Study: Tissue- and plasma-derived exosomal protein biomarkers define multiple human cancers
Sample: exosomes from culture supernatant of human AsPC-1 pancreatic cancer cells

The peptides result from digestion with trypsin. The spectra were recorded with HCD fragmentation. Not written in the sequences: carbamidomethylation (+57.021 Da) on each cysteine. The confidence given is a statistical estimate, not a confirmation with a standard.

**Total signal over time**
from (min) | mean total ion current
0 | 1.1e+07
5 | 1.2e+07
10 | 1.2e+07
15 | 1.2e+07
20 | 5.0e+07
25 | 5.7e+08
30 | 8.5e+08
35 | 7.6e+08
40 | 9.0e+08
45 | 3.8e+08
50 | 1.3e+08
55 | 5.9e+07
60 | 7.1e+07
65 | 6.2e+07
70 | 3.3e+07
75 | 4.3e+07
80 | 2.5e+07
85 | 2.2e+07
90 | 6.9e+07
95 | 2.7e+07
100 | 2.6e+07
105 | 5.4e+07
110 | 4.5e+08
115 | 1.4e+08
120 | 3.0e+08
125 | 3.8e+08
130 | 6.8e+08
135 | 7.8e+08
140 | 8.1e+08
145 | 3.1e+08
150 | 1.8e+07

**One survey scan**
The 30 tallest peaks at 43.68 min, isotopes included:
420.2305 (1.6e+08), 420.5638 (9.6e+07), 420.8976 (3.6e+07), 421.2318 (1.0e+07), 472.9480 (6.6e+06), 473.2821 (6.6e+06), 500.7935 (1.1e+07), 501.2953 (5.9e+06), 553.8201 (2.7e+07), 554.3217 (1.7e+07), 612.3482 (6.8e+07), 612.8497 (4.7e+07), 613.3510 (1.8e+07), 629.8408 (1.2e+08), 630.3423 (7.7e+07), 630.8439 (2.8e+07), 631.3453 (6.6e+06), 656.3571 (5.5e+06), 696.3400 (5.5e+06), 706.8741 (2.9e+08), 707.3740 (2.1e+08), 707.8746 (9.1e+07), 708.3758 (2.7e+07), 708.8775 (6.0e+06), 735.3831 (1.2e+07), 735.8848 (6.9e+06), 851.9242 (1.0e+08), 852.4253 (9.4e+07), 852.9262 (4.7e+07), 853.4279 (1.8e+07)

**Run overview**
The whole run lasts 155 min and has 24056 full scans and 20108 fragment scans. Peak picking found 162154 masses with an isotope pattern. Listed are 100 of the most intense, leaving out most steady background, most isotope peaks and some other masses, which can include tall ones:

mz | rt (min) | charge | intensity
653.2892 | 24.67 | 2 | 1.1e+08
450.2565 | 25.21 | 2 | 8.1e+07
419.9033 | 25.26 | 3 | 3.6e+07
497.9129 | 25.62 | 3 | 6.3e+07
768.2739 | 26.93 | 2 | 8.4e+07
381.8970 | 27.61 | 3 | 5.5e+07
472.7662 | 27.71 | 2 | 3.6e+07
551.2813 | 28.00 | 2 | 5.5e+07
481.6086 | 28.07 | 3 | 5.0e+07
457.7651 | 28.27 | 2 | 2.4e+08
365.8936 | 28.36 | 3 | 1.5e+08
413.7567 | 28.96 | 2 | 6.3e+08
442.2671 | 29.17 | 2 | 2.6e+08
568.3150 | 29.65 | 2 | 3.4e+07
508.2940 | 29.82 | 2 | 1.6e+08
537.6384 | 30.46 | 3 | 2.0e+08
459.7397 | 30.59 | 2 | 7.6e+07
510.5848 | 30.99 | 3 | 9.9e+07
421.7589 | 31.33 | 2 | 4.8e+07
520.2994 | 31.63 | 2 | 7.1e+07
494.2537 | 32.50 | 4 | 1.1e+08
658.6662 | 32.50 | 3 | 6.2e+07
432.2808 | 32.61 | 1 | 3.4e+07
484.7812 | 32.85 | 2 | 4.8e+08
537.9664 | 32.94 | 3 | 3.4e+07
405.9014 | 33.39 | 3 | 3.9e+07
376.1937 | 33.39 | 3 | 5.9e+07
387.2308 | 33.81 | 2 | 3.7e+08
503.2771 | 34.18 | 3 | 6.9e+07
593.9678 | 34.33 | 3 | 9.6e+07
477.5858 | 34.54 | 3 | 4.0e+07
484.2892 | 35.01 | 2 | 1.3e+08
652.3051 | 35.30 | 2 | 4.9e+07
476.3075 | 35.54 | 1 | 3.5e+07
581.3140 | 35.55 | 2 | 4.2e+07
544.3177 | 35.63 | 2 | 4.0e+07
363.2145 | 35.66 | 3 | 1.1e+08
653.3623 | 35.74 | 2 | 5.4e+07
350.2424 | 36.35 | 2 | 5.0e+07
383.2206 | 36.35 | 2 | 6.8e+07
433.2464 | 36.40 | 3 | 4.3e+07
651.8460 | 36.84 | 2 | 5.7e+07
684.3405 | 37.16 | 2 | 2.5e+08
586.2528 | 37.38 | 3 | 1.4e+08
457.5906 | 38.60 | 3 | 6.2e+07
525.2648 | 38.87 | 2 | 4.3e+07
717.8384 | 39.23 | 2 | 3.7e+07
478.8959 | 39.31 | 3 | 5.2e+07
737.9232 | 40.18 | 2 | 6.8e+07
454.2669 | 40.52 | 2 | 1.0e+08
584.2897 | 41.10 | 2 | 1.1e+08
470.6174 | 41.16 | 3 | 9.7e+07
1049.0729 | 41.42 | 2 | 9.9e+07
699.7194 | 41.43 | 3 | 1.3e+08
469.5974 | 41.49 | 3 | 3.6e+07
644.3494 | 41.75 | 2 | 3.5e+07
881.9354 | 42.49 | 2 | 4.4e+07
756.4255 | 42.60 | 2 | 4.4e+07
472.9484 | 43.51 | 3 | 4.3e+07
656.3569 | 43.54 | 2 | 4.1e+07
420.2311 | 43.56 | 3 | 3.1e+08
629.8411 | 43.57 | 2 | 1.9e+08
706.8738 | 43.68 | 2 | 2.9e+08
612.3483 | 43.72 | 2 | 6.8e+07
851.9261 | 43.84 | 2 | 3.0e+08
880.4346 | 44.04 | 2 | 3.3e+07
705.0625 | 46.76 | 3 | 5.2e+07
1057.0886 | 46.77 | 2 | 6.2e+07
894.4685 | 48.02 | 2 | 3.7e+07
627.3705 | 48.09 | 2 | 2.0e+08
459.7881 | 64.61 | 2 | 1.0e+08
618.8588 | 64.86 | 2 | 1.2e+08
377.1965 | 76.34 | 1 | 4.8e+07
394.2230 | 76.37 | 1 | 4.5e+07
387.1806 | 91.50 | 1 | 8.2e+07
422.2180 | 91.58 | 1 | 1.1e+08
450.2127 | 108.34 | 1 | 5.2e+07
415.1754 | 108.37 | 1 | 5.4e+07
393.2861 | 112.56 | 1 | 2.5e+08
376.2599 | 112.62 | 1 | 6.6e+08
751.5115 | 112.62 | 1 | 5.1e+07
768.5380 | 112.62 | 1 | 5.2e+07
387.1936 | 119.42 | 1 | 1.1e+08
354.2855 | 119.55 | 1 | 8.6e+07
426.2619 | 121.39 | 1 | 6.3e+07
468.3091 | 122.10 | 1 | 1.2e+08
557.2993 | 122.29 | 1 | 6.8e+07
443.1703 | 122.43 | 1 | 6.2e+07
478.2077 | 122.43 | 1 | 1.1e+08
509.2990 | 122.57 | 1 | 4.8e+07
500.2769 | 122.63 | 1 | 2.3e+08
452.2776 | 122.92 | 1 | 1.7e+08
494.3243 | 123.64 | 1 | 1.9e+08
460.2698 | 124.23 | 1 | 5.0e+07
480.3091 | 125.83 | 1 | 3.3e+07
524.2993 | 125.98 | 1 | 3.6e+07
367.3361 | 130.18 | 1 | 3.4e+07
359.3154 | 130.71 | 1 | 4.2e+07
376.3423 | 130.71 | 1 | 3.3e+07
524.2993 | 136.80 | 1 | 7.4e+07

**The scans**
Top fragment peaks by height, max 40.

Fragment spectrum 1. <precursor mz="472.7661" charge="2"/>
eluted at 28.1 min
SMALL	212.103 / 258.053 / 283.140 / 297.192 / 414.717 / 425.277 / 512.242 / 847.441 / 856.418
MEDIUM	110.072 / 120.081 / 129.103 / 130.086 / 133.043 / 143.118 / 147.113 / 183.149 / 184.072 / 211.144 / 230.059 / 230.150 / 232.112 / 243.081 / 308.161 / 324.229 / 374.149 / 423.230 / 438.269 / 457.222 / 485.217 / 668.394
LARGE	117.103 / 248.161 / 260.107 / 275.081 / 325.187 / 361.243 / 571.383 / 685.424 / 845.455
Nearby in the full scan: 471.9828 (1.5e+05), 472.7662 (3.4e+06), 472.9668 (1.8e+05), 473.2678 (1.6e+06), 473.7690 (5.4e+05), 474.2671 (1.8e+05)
Ranked matches:
1. VCNPIITK	almost certain, 99%
Identified fragments: y_1-18 129.103, y_1-17 130.086, C(cam) immonium 133.043, y_1 147.113, internal-PI-28 183.149, internal-PI 211.144, internal-NP 212.103, y_2-18 230.150, a_2 232.112, y_2 248.161, b_2 260.107, internal-CN 275.081, internal-PII 324.229, internal-NPI 325.187, y_3 361.243, b_3 374.149, y_7-17(2+) 414.717, y_7(2+) 423.230, internal-PIIT 425.277, internal-NPII 438.269, internal-CNPI 485.217, y_5 571.383, y_6-17 668.394, y_6 685.424, y_7 845.455

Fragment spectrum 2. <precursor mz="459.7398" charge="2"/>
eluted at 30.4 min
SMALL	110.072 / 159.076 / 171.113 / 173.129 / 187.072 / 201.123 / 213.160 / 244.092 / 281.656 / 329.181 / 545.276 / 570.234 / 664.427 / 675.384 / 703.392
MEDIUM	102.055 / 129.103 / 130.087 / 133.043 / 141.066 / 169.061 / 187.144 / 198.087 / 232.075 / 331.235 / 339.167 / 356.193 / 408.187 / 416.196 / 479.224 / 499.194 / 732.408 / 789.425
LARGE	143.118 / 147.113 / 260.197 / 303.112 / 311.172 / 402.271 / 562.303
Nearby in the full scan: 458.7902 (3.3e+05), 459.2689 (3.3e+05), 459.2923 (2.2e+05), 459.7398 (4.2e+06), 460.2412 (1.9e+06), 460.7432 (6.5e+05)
Ranked matches:
1. EGGLCAALK	almost certain, 99%
Identified fragments: a_1 102.055, y_1-18 129.103, y_1-17 130.087, C(cam) immonium 133.043, internal-GL-28 143.118, y_1 147.113, a_2 159.076, b_2-18 169.061, internal-GL 171.113, b_2 187.072, internal-CA 232.075, b_3 244.092, y_2 260.197, y_5(2+) 281.656, internal-CAA 303.112, y_3 331.235, b_4-18 339.167, y_4 402.271, internal-LCAA 416.196, b_5-18 499.194, y_5-17 545.276, y_5 562.303, b_6-18 570.234, y_6 675.384, y_7 732.408, y_8 789.425

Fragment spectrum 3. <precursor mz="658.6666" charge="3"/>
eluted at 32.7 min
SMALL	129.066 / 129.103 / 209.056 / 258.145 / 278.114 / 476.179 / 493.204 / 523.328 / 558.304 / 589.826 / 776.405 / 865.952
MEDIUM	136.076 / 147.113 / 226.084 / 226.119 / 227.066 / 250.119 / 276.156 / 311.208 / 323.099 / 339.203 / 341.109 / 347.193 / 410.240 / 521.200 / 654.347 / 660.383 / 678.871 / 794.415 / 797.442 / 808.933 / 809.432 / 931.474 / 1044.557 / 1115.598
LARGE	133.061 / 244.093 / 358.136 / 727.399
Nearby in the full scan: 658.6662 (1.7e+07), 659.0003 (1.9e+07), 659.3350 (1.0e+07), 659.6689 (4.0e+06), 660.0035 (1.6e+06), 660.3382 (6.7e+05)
Ranked matches:
1. DQNYPGAIAIHHPNVAEK	almost certain, 99%
Identified fragments: internal-GA 129.066, y_1-18 129.103, Y immonium 136.076, y_1 147.113, b_2-18 226.084, internal-PGA 226.119, b_2-17 227.066, b_2 244.093, internal-NY-28 250.119, y_2-18 258.145, y_2 276.156, internal-NY 278.114, internal-PGAI 339.203, b_3-17 341.109, y_3 347.193, b_3 358.136, internal-PGAIA 410.240, a_4 493.204, b_4 521.200, y_10(2+) 558.304, y_13(2+) 678.871, y_14(2+) 727.399, y_7-18 776.405, y_7 794.415, y_15(2+) 808.933, y_15(2+) M+1 809.432, y_16(2+) 865.952, y_8 931.474, y_9 1044.557, y_10 1115.598

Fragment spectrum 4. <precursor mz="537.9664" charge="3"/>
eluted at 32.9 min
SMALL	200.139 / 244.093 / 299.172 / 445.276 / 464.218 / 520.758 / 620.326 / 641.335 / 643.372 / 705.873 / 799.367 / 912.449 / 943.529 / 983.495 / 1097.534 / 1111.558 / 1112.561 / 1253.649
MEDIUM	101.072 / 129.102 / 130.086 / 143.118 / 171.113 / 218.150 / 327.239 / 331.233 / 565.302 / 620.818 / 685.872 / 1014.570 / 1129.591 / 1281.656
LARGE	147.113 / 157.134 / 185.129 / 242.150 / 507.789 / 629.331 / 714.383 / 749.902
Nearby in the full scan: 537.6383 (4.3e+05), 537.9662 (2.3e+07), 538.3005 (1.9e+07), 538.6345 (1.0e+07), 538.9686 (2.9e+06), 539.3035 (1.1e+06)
Ranked matches:
1. LGAMQ[+0.9840]AHLAGKMALAK	about even, 55%
Identified fragments: y_1-18 129.102, y_1-17 130.086, a_2 143.118, y_1 147.113, b_2 171.113, y_2-18 200.139, y_2 218.150, b_3 242.150, y_3 331.233, b_13(2+) 641.335, y_13(2+) 685.872, y_15(2+) 749.902, a_13 1253.649, b_13 1281.656

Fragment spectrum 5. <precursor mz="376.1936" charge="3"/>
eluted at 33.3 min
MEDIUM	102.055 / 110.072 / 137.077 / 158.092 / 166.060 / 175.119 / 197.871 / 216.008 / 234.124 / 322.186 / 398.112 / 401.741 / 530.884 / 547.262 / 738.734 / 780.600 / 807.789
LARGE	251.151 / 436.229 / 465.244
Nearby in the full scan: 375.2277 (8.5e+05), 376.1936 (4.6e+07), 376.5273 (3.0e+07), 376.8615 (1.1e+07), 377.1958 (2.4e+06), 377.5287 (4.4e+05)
Ranked matches:
1. LHVDPENFR	almost certain, 99%
Identified fragments: E immonium 102.055, H immonium 110.072, y_1-17 158.092, y_1 175.119, b_2 251.151, y_2 322.186, y_3 436.229, b_4 465.244, y_4-18 547.262

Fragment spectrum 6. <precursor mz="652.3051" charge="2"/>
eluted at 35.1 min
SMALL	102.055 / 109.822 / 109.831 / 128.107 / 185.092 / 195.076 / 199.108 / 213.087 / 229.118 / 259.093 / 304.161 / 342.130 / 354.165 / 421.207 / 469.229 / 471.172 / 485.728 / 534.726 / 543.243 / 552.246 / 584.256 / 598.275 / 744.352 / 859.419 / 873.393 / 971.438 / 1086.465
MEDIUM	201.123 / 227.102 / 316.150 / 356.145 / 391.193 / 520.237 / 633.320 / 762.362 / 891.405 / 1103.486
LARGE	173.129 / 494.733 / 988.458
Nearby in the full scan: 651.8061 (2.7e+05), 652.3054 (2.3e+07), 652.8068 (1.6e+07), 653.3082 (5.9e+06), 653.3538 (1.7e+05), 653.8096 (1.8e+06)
Ranked matches:
1. SIEPEEVESRE	highly likely, 90%
Identified fragments: E immonium 102.055, a_2 173.129, internal-EP-28 199.108, b_2 201.123, internal-EP 227.102, internal-EV 229.118, internal-EE 259.093, y_2 304.161, internal-VES 316.150, internal-EPE 356.145, y_3 391.193, internal-IEPE 469.229, y_4 520.237, y_9-18(2+) 543.243, y_9(2+) 552.246, internal-PEEVE 584.256, y_9-17 1086.465, y_9 1103.486

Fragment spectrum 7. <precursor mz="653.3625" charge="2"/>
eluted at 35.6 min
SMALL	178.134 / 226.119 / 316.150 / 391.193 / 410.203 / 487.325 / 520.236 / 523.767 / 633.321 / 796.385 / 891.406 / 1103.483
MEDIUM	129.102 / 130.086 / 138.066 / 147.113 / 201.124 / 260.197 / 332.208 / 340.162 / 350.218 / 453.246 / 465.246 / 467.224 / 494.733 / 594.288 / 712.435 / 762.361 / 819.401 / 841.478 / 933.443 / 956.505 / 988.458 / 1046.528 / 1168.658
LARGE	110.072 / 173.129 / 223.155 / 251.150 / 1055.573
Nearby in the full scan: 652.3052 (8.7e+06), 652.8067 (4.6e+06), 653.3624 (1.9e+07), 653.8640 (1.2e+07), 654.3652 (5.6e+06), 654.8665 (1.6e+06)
Ranked matches:
1. HLVDEPQNLIK	almost certain, 99%
Identified fragments: H immonium 110.072, y_1-18 129.102, y_1-17 130.086, y_1 147.113, a_2 223.155, internal-PQ 226.119, b_2 251.150, y_2 260.197, b_3-18 332.208, internal-PQN 340.162, b_3 350.218, b_7(2+) 410.203, internal-PQNL 453.246, b_4 465.246, b_8(2+) 467.224, y_4 487.325, b_9(2+) 523.767, b_5 594.288, y_6 712.435, b_7 819.401, y_7 841.478, b_8 933.443, y_8 956.505, b_9 1046.528, y_9 1055.573, y_10 1168.658

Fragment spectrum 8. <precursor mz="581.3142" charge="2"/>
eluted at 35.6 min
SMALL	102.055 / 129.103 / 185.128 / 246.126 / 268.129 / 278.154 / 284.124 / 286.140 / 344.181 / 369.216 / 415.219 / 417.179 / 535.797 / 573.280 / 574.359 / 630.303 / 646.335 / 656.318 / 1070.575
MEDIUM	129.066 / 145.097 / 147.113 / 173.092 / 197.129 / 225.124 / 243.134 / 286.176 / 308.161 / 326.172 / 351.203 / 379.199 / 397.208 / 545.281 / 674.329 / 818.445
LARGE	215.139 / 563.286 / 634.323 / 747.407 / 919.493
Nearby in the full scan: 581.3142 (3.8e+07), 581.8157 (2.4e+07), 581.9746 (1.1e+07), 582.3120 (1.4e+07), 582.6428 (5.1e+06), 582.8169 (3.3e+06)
Ranked matches:
1. EITALAPSTMK	almost certain, 99%
Identified fragments: a_1 102.055, y_1-18 129.103, internal-TA-28 145.097, y_1 147.113, internal-TA 173.092, internal-AL 185.128, a_2 215.139, b_2-18 225.124, b_2 243.134, internal-PST-18 268.129, y_2 278.154, internal-PST 286.140, internal-ITA 286.176, b_3-18 326.172, b_3 344.181, internal-LAPS 369.216, y_3 379.199, b_4-18 397.208, b_4 415.219, internal-PSTM 417.179, y_5-18 545.281, y_5 563.286, y_6 634.323, y_7 747.407, y_8 818.445, y_9 919.493

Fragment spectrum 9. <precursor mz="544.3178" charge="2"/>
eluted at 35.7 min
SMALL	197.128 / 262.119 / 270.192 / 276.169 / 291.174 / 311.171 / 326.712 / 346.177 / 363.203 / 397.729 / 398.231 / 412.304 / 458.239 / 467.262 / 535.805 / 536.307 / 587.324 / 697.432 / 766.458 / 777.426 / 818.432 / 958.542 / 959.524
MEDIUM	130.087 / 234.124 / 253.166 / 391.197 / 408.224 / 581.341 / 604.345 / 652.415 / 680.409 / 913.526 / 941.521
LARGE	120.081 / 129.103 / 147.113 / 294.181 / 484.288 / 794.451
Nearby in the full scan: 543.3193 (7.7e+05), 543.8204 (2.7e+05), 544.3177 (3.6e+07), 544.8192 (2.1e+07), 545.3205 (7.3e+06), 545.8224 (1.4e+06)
Ranked matches:
1. LRVDPVNFK	almost certain, 99%
Identified fragments: F immonium 120.081, y_1-18 129.103, y_1-17 130.087, y_1 147.113, internal-PV 197.128, internal-NF-28 234.124, b_2-17 253.166, internal-NF 262.119, b_2 270.192, y_2-18 276.169, b_5(2+) 291.174, y_2 294.181, internal-PVN 311.171, y_3-17 391.197, b_7(2+) 397.729, y_3 408.224, internal-PVNF 458.239, b_4-17 467.262, b_4 484.288, prec-17(2+) 535.805, prec-17(2+) M+1 536.307, b_5 581.341, y_5-17 587.324, y_5 604.345, a_6 652.415, b_6 680.409, a_7 766.458, b_7-17 777.426, b_7 794.451, a_8 913.526, b_8 941.521

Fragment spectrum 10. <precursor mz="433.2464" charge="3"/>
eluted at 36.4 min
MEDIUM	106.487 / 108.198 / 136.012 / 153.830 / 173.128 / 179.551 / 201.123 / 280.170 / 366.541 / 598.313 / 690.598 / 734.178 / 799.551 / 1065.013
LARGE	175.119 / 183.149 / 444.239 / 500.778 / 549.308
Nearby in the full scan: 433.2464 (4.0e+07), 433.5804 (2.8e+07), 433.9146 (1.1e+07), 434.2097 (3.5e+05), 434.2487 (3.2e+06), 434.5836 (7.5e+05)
Ranked matches:
1. LSPLAQELRDR	almost certain, 99%
Identified fragments: a_2 173.128, y_1 175.119, b_2 201.123, y_4(2+) 280.170, y_9(3+) 366.541, y_7(2+) 444.239, y_8(2+) 500.778, y_9(2+) 549.308

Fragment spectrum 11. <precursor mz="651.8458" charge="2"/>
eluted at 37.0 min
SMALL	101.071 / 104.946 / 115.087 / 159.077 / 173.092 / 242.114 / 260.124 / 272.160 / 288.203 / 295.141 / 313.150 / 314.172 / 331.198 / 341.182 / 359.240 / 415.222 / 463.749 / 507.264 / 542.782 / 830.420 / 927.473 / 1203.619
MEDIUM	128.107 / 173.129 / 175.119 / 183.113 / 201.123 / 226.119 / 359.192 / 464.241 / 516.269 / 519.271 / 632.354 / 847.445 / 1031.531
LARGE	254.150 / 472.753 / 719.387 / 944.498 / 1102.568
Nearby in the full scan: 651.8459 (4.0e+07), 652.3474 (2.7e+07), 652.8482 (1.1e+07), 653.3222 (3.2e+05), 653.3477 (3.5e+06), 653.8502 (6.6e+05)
Ranked matches:
1. VTASPQSLCALR	almost certain, 99%
Identified fragments: Q immonium 101.071, internal-AS 159.077, internal-TA 173.092, a_2 173.129, y_1 175.119, b_2-18 183.113, b_2 201.123, internal-PQ 226.119, internal-TAS-18 242.114, b_3-18 254.150, internal-TAS 260.124, b_3 272.160, y_2 288.203, internal-SPQ-18 295.141, internal-SPQ 313.150, a_4 331.198, b_4-18 341.182, b_4 359.192, y_3 359.240, y_7-18(2+) 415.222, y_8-18(2+) 463.749, y_8-17(2+) 464.241, y_8(2+) 472.753, y_9-18(2+) 507.264, y_9(2+) 516.269, y_4 519.271, y_10-18(2+) 542.782, y_5 632.354, y_6 719.387, y_7-17 830.420, y_7 847.445, y_8-17 927.473, y_8 944.498, y_9 1031.531, y_10 1102.568, y_11 1203.619

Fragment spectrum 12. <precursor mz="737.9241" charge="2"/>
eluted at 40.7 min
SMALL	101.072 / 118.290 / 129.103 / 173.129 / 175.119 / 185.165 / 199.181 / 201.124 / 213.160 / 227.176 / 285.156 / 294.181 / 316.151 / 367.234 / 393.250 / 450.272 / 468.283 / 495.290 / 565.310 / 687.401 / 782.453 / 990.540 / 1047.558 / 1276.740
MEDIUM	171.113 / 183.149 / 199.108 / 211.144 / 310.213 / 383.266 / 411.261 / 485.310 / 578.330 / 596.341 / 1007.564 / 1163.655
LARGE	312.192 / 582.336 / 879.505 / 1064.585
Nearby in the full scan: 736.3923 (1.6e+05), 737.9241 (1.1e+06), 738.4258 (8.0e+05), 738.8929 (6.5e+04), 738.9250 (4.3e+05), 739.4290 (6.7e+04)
Ranked matches:
1. TPIVGQPSIPGGPVR	almost certain, 99%
Identified fragments: Q immonium 101.072, a_2 171.113, internal-SI-28 173.129, y_1 175.119, internal-PI-28 183.149, internal-IV-28 185.165, b_2 199.108, internal-SI 201.124, internal-PI 211.144, internal-IV 213.160, internal-VGQ 285.156, b_3-18 294.181, internal-PIV 310.213, b_3 312.192, internal-PIVG 367.234, a_4 383.266, b_4-18 393.250, b_4 411.261, b_5-18 450.272, b_5 468.283, internal-PIVGQ 495.290, y_6-17 565.310, b_6-18 578.330, y_6 582.336, b_6 596.341, y_14(2+) 687.401, y_8 782.453, y_9 879.505, y_10-17 990.540, y_10 1007.564, y_11-17 1047.558, y_11 1064.585, y_12 1163.655, y_13 1276.740

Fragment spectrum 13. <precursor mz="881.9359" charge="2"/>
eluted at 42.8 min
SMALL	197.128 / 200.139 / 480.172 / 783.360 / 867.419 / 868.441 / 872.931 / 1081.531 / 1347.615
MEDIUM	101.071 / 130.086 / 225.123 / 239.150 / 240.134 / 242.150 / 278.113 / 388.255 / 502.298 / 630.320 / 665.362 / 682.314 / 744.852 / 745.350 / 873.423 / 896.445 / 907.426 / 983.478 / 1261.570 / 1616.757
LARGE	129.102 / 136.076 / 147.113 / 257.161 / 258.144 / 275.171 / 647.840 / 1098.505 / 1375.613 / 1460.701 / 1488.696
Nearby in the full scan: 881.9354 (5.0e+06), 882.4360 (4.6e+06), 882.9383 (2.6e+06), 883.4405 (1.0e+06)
Ranked matches:
1. [-17.0265]-QLEDGRTLSDYNIQK	almost certain, 99%
Identified fragments: Q immonium 101.071, y_1-18 129.102, y_1-17 130.086, Y immonium 136.076, y_1 147.113, a_2 197.128, b_2 225.123, internal-IQ 242.150, y_2-18 257.161, y_2-17 258.144, y_2 275.171, internal-YN 278.113, y_3 388.255, internal-SDYN 480.172, y_4 502.298, y_11(2+) 647.840, y_5 665.362, b_6 682.314, b_13(2+) 744.852, b_13(2+) M+1 745.350, b_7 783.360, y_7 867.419, prec-18(2+) 872.931, prec-17(2+) 873.423, b_8 896.445, b_9 983.478, b_10 1098.505, b_11 1261.570, a_12 1347.615, b_12 1375.613, a_13 1460.701, b_13 1488.696, b_14 1616.757

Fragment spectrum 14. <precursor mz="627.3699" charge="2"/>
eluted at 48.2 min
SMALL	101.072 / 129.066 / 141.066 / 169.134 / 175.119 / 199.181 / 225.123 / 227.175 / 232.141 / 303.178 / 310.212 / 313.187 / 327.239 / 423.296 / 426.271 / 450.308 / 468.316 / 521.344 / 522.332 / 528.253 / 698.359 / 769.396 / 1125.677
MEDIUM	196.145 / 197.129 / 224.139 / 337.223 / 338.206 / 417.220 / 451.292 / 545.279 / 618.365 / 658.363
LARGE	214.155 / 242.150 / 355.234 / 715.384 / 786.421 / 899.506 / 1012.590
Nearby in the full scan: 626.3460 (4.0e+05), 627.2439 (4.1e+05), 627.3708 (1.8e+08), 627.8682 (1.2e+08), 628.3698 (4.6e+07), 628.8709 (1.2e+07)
Ranked matches:
1. QLLLAGLQNAGR	almost certain, 99%
Identified fragments: a_1 101.072, internal-AG 129.066, y_1 175.119, internal-LL-28 199.181, a_2 214.155, b_2-18 224.139, b_2-17 225.123, internal-LL 227.175, y_2 232.141, b_2 242.150, y_3 303.178, a_3 327.239, b_3-18 337.223, b_3-17 338.206, b_3 355.234, y_4 417.220, b_4-18 450.308, b_4-17 451.292, b_4 468.316, b_5-18 521.344, b_5-17 522.332, y_5-17 528.253, y_5 545.279, prec-18(2+) 618.365, y_6 658.363, y_7-17 698.359, y_7 715.384, y_8-17 769.396, y_8 786.421, y_9 899.506, y_10 1012.590, y_11 1125.677

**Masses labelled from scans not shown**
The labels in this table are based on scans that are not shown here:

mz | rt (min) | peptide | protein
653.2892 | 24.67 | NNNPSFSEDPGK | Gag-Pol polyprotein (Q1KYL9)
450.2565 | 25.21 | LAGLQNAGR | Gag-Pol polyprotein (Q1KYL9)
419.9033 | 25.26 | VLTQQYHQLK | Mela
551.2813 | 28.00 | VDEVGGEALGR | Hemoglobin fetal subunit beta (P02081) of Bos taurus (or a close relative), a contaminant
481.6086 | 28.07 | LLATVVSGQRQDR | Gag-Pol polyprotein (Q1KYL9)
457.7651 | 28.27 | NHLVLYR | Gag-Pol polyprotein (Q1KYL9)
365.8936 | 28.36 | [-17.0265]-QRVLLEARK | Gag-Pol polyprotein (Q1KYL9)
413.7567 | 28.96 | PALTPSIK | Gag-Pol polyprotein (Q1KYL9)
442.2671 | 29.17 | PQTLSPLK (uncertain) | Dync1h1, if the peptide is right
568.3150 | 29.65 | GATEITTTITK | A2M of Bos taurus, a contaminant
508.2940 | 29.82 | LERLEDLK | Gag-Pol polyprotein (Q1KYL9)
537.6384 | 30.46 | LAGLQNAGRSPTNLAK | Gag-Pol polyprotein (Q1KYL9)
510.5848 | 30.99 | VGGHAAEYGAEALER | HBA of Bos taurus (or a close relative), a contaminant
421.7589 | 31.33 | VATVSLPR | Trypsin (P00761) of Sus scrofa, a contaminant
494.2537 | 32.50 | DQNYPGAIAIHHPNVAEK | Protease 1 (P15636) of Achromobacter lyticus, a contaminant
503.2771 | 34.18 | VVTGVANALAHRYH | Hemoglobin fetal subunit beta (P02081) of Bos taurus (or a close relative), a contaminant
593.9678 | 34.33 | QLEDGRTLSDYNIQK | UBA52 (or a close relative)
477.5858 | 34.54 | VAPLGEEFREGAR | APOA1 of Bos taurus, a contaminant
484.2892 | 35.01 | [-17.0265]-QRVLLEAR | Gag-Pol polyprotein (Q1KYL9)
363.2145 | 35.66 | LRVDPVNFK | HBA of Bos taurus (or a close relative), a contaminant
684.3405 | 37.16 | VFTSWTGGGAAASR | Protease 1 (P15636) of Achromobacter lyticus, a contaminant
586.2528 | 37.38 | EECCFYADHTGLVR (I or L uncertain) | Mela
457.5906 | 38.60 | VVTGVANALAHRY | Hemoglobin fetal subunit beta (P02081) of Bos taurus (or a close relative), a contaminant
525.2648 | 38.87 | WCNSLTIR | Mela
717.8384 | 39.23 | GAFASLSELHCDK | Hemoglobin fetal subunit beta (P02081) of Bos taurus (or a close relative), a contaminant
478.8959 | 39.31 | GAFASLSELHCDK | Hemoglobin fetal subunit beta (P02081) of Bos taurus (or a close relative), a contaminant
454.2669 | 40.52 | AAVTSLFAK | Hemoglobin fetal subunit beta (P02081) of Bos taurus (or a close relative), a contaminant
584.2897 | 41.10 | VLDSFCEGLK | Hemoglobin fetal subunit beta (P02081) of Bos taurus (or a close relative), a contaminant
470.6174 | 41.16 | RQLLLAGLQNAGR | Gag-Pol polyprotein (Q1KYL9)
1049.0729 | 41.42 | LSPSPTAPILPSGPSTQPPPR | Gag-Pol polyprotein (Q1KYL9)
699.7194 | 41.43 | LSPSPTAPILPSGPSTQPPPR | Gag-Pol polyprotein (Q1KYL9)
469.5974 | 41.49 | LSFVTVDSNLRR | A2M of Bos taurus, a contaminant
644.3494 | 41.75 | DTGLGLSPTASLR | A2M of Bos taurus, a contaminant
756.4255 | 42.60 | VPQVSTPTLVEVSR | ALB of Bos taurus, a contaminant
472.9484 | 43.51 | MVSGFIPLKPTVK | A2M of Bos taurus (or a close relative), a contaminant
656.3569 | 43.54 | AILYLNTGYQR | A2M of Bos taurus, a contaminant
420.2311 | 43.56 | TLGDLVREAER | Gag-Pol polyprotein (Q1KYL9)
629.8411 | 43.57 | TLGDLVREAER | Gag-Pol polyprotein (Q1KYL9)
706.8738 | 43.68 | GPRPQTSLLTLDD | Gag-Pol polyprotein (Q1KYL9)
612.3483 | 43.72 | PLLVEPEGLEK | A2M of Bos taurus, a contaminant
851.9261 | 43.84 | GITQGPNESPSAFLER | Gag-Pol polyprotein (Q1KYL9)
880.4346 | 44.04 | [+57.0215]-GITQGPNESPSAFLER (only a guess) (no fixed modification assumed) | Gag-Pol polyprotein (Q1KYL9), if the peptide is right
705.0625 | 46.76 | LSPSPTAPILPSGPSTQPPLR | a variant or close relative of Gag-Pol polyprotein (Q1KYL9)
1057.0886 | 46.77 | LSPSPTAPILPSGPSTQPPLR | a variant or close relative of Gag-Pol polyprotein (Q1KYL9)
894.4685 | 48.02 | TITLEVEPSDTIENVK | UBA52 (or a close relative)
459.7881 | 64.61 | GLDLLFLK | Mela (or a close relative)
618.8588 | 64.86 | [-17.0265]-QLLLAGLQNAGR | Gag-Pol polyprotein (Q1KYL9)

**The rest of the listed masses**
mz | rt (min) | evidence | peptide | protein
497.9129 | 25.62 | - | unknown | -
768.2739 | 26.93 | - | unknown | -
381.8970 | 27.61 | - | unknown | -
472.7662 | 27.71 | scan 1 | VCNPIITK | HSPA8
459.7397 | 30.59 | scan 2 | EGGLCAALK | Mela (or a close relative)
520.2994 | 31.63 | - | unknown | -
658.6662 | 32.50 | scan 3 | DQNYPGAIAIHHPNVAEK | Protease 1 (P15636) of Achromobacter lyticus, a contaminant
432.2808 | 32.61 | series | likely a PEG-type polymer or detergent, in a series 44.026 Da apart in neutral mass | -
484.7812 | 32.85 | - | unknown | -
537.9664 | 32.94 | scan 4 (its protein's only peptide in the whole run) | LGAMQ[+0.9840]AHLAGKMALAK (uncertain) | Foxp3, if the peptide is right (rests on one peptide)
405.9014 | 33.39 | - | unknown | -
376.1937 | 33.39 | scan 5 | LHVDPENFR | Hemoglobin fetal subunit beta (P02081) of Bos taurus (or a close relative), a contaminant
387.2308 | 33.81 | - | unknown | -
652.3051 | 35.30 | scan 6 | SIEPEEVESRE | env
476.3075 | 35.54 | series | likely a PEG-type polymer or detergent, in a series 44.026 Da apart in neutral mass | -
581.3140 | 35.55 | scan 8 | EITALAPSTMK | ACTG1 (or a close relative)
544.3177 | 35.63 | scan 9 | LRVDPVNFK | HBA of Bos taurus (or a close relative), a contaminant
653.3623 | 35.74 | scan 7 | HLVDEPQNLIK | ALB of Bos taurus, a contaminant
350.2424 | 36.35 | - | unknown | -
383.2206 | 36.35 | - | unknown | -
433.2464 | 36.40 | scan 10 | LSPLAQELRDR | APOA1 of Bos taurus, a contaminant
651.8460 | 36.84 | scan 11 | VTASPQSLCALR | A2M of Bos taurus, a contaminant
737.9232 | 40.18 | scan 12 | TPIVGQPSIPGGPVR | AHSG of Bos taurus, a contaminant
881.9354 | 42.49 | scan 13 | [-17.0265]-QLEDGRTLSDYNIQK | UBA52 (or a close relative)
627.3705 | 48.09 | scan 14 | QLLLAGLQNAGR | Gag-Pol polyprotein (Q1KYL9)
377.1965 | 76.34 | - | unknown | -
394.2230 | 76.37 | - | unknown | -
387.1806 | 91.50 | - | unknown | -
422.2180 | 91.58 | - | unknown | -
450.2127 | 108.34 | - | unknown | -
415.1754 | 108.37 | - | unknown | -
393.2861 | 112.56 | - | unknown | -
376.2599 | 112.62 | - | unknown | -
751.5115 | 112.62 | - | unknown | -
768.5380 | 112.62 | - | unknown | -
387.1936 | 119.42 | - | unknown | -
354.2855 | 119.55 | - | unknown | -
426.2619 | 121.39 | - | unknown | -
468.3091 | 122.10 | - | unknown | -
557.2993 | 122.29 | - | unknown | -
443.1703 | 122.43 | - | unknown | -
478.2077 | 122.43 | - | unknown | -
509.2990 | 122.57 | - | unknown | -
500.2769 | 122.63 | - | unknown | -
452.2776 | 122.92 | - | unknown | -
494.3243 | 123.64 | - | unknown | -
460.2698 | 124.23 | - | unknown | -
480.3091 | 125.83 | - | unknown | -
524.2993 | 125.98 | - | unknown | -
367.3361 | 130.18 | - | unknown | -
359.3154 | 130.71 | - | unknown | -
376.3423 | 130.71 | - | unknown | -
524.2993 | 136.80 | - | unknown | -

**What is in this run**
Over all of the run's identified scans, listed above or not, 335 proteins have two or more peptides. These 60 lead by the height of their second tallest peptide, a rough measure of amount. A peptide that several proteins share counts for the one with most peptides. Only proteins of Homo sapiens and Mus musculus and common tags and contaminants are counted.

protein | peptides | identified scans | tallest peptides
Gag-Pol polyprotein (Q1KYL9, Mus musculus) | 191 | 1661 | 6.3e+08 3.1e+08 3.0e+08
Protease 1 (P15636, Achromobacter lyticus), a common contaminant | 35 | 256 | 2.5e+08 1.9e+08 1.1e+08
Env polyprotein (Mela, Q04586, Mus musculus) | 46 | 325 | 1.4e+08 1.0e+08 7.6e+07
Hemoglobin fetal subunit beta (P02081, Bos taurus), a common contaminant | 22 | 313 | 1.1e+08 1.0e+08 6.9e+07
Hemoglobin subunit alpha (HBA, P01966, Bos taurus), a common contaminant | 16 | 107 | 1.1e+08 9.9e+07 1.7e+07
Alpha-2-macroglobulin (A2M, Q7SIH1, Bos taurus), a common contaminant | 81 | 519 | 6.8e+07 5.7e+07 4.3e+07
Ubiquitin-ribosomal protein eL40 fusion protein (UBA52, P62987, Homo sapiens) (or a close relative) | 10 | 100 | 9.6e+07 5.5e+07 3.7e+07
Albumin (ALB, P02769, Bos taurus), a common contaminant | 47 | 253 | 5.4e+07 4.4e+07 3.0e+07
Actin, cytoplasmic 2 (ACTG1, P63261, Homo sapiens) | 30 | 123 | 1.3e+08 4.2e+07 2.8e+07
Apolipoprotein A-I (APOA1, P15497, Bos taurus), a common contaminant | 18 | 89 | 4.3e+07 4.0e+07 2.2e+07
Heat shock cognate 71 kDa protein (HSPA8, P11142, Homo sapiens) | 44 | 415 | 4.1e+07 3.6e+07 3.1e+07
Alpha-2-HS-glycoprotein (AHSG, P12763, Bos taurus), a common contaminant | 11 | 134 | 6.8e+07 3.1e+07 2.3e+07
Syntenin-1 (SDCBP, O00560, Homo sapiens) | 9 | 77 | 9.4e+07 2.7e+07 1.6e+07
Clathrin heavy chain 1 (CLTC, Q00610, Homo sapiens) | 66 | 238 | 2.2e+07 1.8e+07 1.3e+07
Programmed cell death 6-interacting protein (PDCD6IP, Q8WUM4, Homo sapiens) | 26 | 98 | 1.9e+07 1.5e+07 1.1e+07
Programmed cell death 6-interacting protein (Pdcd6ip, Q9WU78, Mus musculus) | 21 | 85 | 2.9e+07 1.4e+07 1.4e+07
Glyceraldehyde-3-phosphate dehydrogenase (Gapdh, P16858, Mus musculus) | 9 | 30 | 1.5e+07 1.3e+07 3.1e+06
Endophilin-A2 (Sh3gl1, Q62419, Mus musculus) | 12 | 53 | 2.2e+07 1.2e+07 1.2e+07
Integrin beta-1 (Itgb1, P09055, Mus musculus) | 9 | 26 | 1.3e+07 1.2e+07 2.9e+06
Alpha-1-antiproteinase (SERPINA1, P34955, Bos taurus), a common contaminant | 19 | 110 | 1.2e+07 1.1e+07 9.4e+06
Polyadenylate-binding protein 1 (PABPC1, P11940, Homo sapiens) | 21 | 67 | 1.1e+07 1.1e+07 9.8e+06
Complement C3 (C3, Q2UVX4, Bos taurus), a common contaminant | 66 | 219 | 1.3e+07 9.3e+06 9.1e+06
Elongation factor 1-alpha 1 (EEF1A1, P68104, Homo sapiens) (or a close relative) | 20 | 56 | 2.2e+07 7.9e+06 6.7e+06
MLV-related proviral Env polyprotein (P10404, Mus musculus) | 7 | 44 | 1.2e+07 7.5e+06 4.2e+06
Cofilin-1 (CFL1, P23528, Homo sapiens) | 8 | 18 | 1.5e+07 7.4e+06 6.2e+06
Putative envelope protein (env, G4V4Z0, Mus musculus) | 4 | 6 | 4.9e+07 7.2e+06 4.9e+05
Lactadherin (Mfge8, P21956, Mus musculus) | 17 | 53 | 9.7e+06 7.1e+06 6.6e+06
Transmembrane glycoprotein NMB (Gpnmb, Q99P91, Mus musculus) | 8 | 29 | 1.5e+07 6.7e+06 3.2e+06
Adenosylhomocysteinase (AHCY, P23526, Homo sapiens) | 13 | 26 | 9.6e+06 6.3e+06 5.2e+06
Integrin beta-1 (ITGB1, P05556, Homo sapiens) | 7 | 16 | 6.2e+06 6.2e+06 3.0e+06
Ras-related C3 botulinum toxin substrate 1 (RAC1, P63000, Homo sapiens) | 8 | 21 | 6.5e+06 6.1e+06 4.5e+06
Envelope polyprotein (env, A0A345IT93, Mus musculus) | 4 | 28 | 2.6e+07 5.4e+06 8.2e+05
Glyceraldehyde-3-phosphate dehydrogenase (GAPDH, P04406, Homo sapiens) | 5 | 10 | 6.0e+06 5.3e+06 1.4e+06
Alpha-enolase (Eno1, P17182, Mus musculus) | 12 | 23 | 8.5e+06 5.2e+06 3.6e+06
Annexin A2 (ANXA2, P07355, Homo sapiens) | 14 | 35 | 7.4e+06 5.1e+06 3.6e+06
Sodium/potassium-transporting ATPase subunit alpha-1 (ATP1A1, P05023, Homo sapiens) | 13 | 29 | 5.3e+06 4.8e+06 2.9e+06
Protein kinase C and casein kinase substrate in neurons protein 2 (Pacsin2, Q9WVE8, Mus musculus) | 17 | 33 | 5.6e+06 4.7e+06 2.3e+06
Pigment epithelium-derived factor (SERPINF1, Q95121, Bos taurus), a common contaminant | 12 | 32 | 1.4e+07 4.5e+06 2.3e+06
Syntenin-1 (Sdcbp, O08992, Mus musculus) | 11 | 138 | 1.9e+07 4.3e+06 4.3e+06
Ras-related protein Rab-7a (RAB7A, P51149, Homo sapiens) | 5 | 9 | 7.0e+06 4.2e+06 1.7e+06
Prothrombin (F2, P00735, Bos taurus), a common contaminant | 17 | 61 | 4.7e+06 4.1e+06 2.3e+06
Peptidyl-prolyl cis-trans isomerase A (PPIA, P62937, Homo sapiens) | 6 | 22 | 1.8e+07 4.1e+06 2.7e+06
DnaJ homolog subfamily A member 1 (DNAJA1, P31689, Homo sapiens) | 9 | 36 | 2.1e+07 3.9e+06 1.3e+06
LOC72520 protein (LOC72520, Q811J2, Mus musculus) | 16 | 58 | 1.1e+07 3.8e+06 3.3e+06
Ras-related protein Rab-1B (RAB1B, Q9H0U4, Homo sapiens) | 6 | 16 | 4.4e+06 3.8e+06 5.7e+05
Lumican (Lum, P51885, Mus musculus) | 5 | 8 | 7.0e+06 3.7e+06 1.2e+06
5,6-dihydroxyindole-2-carboxylic acid oxidase (Tyrp1, P07147, Mus musculus) | 19 | 58 | 5.5e+06 3.5e+06 2.5e+06
Annexin A1 (Anxa1, P10107, Mus musculus) | 14 | 33 | 1.1e+07 3.2e+06 1.9e+06
Guanine nucleotide-binding protein G(I)/G(S)/G(T) subunit beta-2 (GNB2, P62879, Homo sapiens) | 7 | 16 | 4.3e+06 3.2e+06 2.0e+06
Cell surface glycoprotein MUC18 (Mcam, Q8R2Y2, Mus musculus) | 10 | 23 | 3.2e+06 3.1e+06 2.4e+06
Poly(rC)-binding protein 2 (PCBP2, Q15366, Homo sapiens) | 9 | 21 | 1.3e+07 3.1e+06 1.8e+06
Immunoglobulin superfamily member 8 (Igsf8, Q8R366, Mus musculus) | 10 | 20 | 8.6e+06 3.0e+06 2.9e+06
Clathrin light chain A (CLTA, P09496, Homo sapiens) | 3 | 5 | 3.6e+06 3.0e+06 8.4e+04
Putative helicase MOV-10 (Mov10, P23249, Mus musculus) | 17 | 24 | 3.1e+06 2.9e+06 2.2e+06
Guanine nucleotide-binding protein G(I)/G(S)/G(T) subunit beta-1 (GNB1, P62873, Homo sapiens) | 6 | 19 | 6.4e+06 2.9e+06 3.5e+05
Charged multivesicular body protein 4b (CHMP4B, Q9H444, Homo sapiens) | 7 | 14 | 3.8e+06 2.8e+06 1.9e+06
Ras-related protein Rap-1b (RAP1B, P61224, Homo sapiens) (or a close relative) | 6 | 17 | 8.8e+06 2.7e+06 1.1e+06
Tubulin alpha-4A chain (TUBA4A, P68366, Homo sapiens) | 11 | 31 | 1.2e+07 2.6e+06 1.6e+06
Basement membrane-specific heparan sulfate proteoglycan core protein (HSPG2, P98160, Homo sapiens) | 4 | 6 | 3.0e+06 2.6e+06 1.2e+06
Amino acid transporter heavy chain SLC3A2 (Slc3a2, P10852, Mus musculus) | 13 | 29 | 3.0e+06 2.5e+06 2.1e+06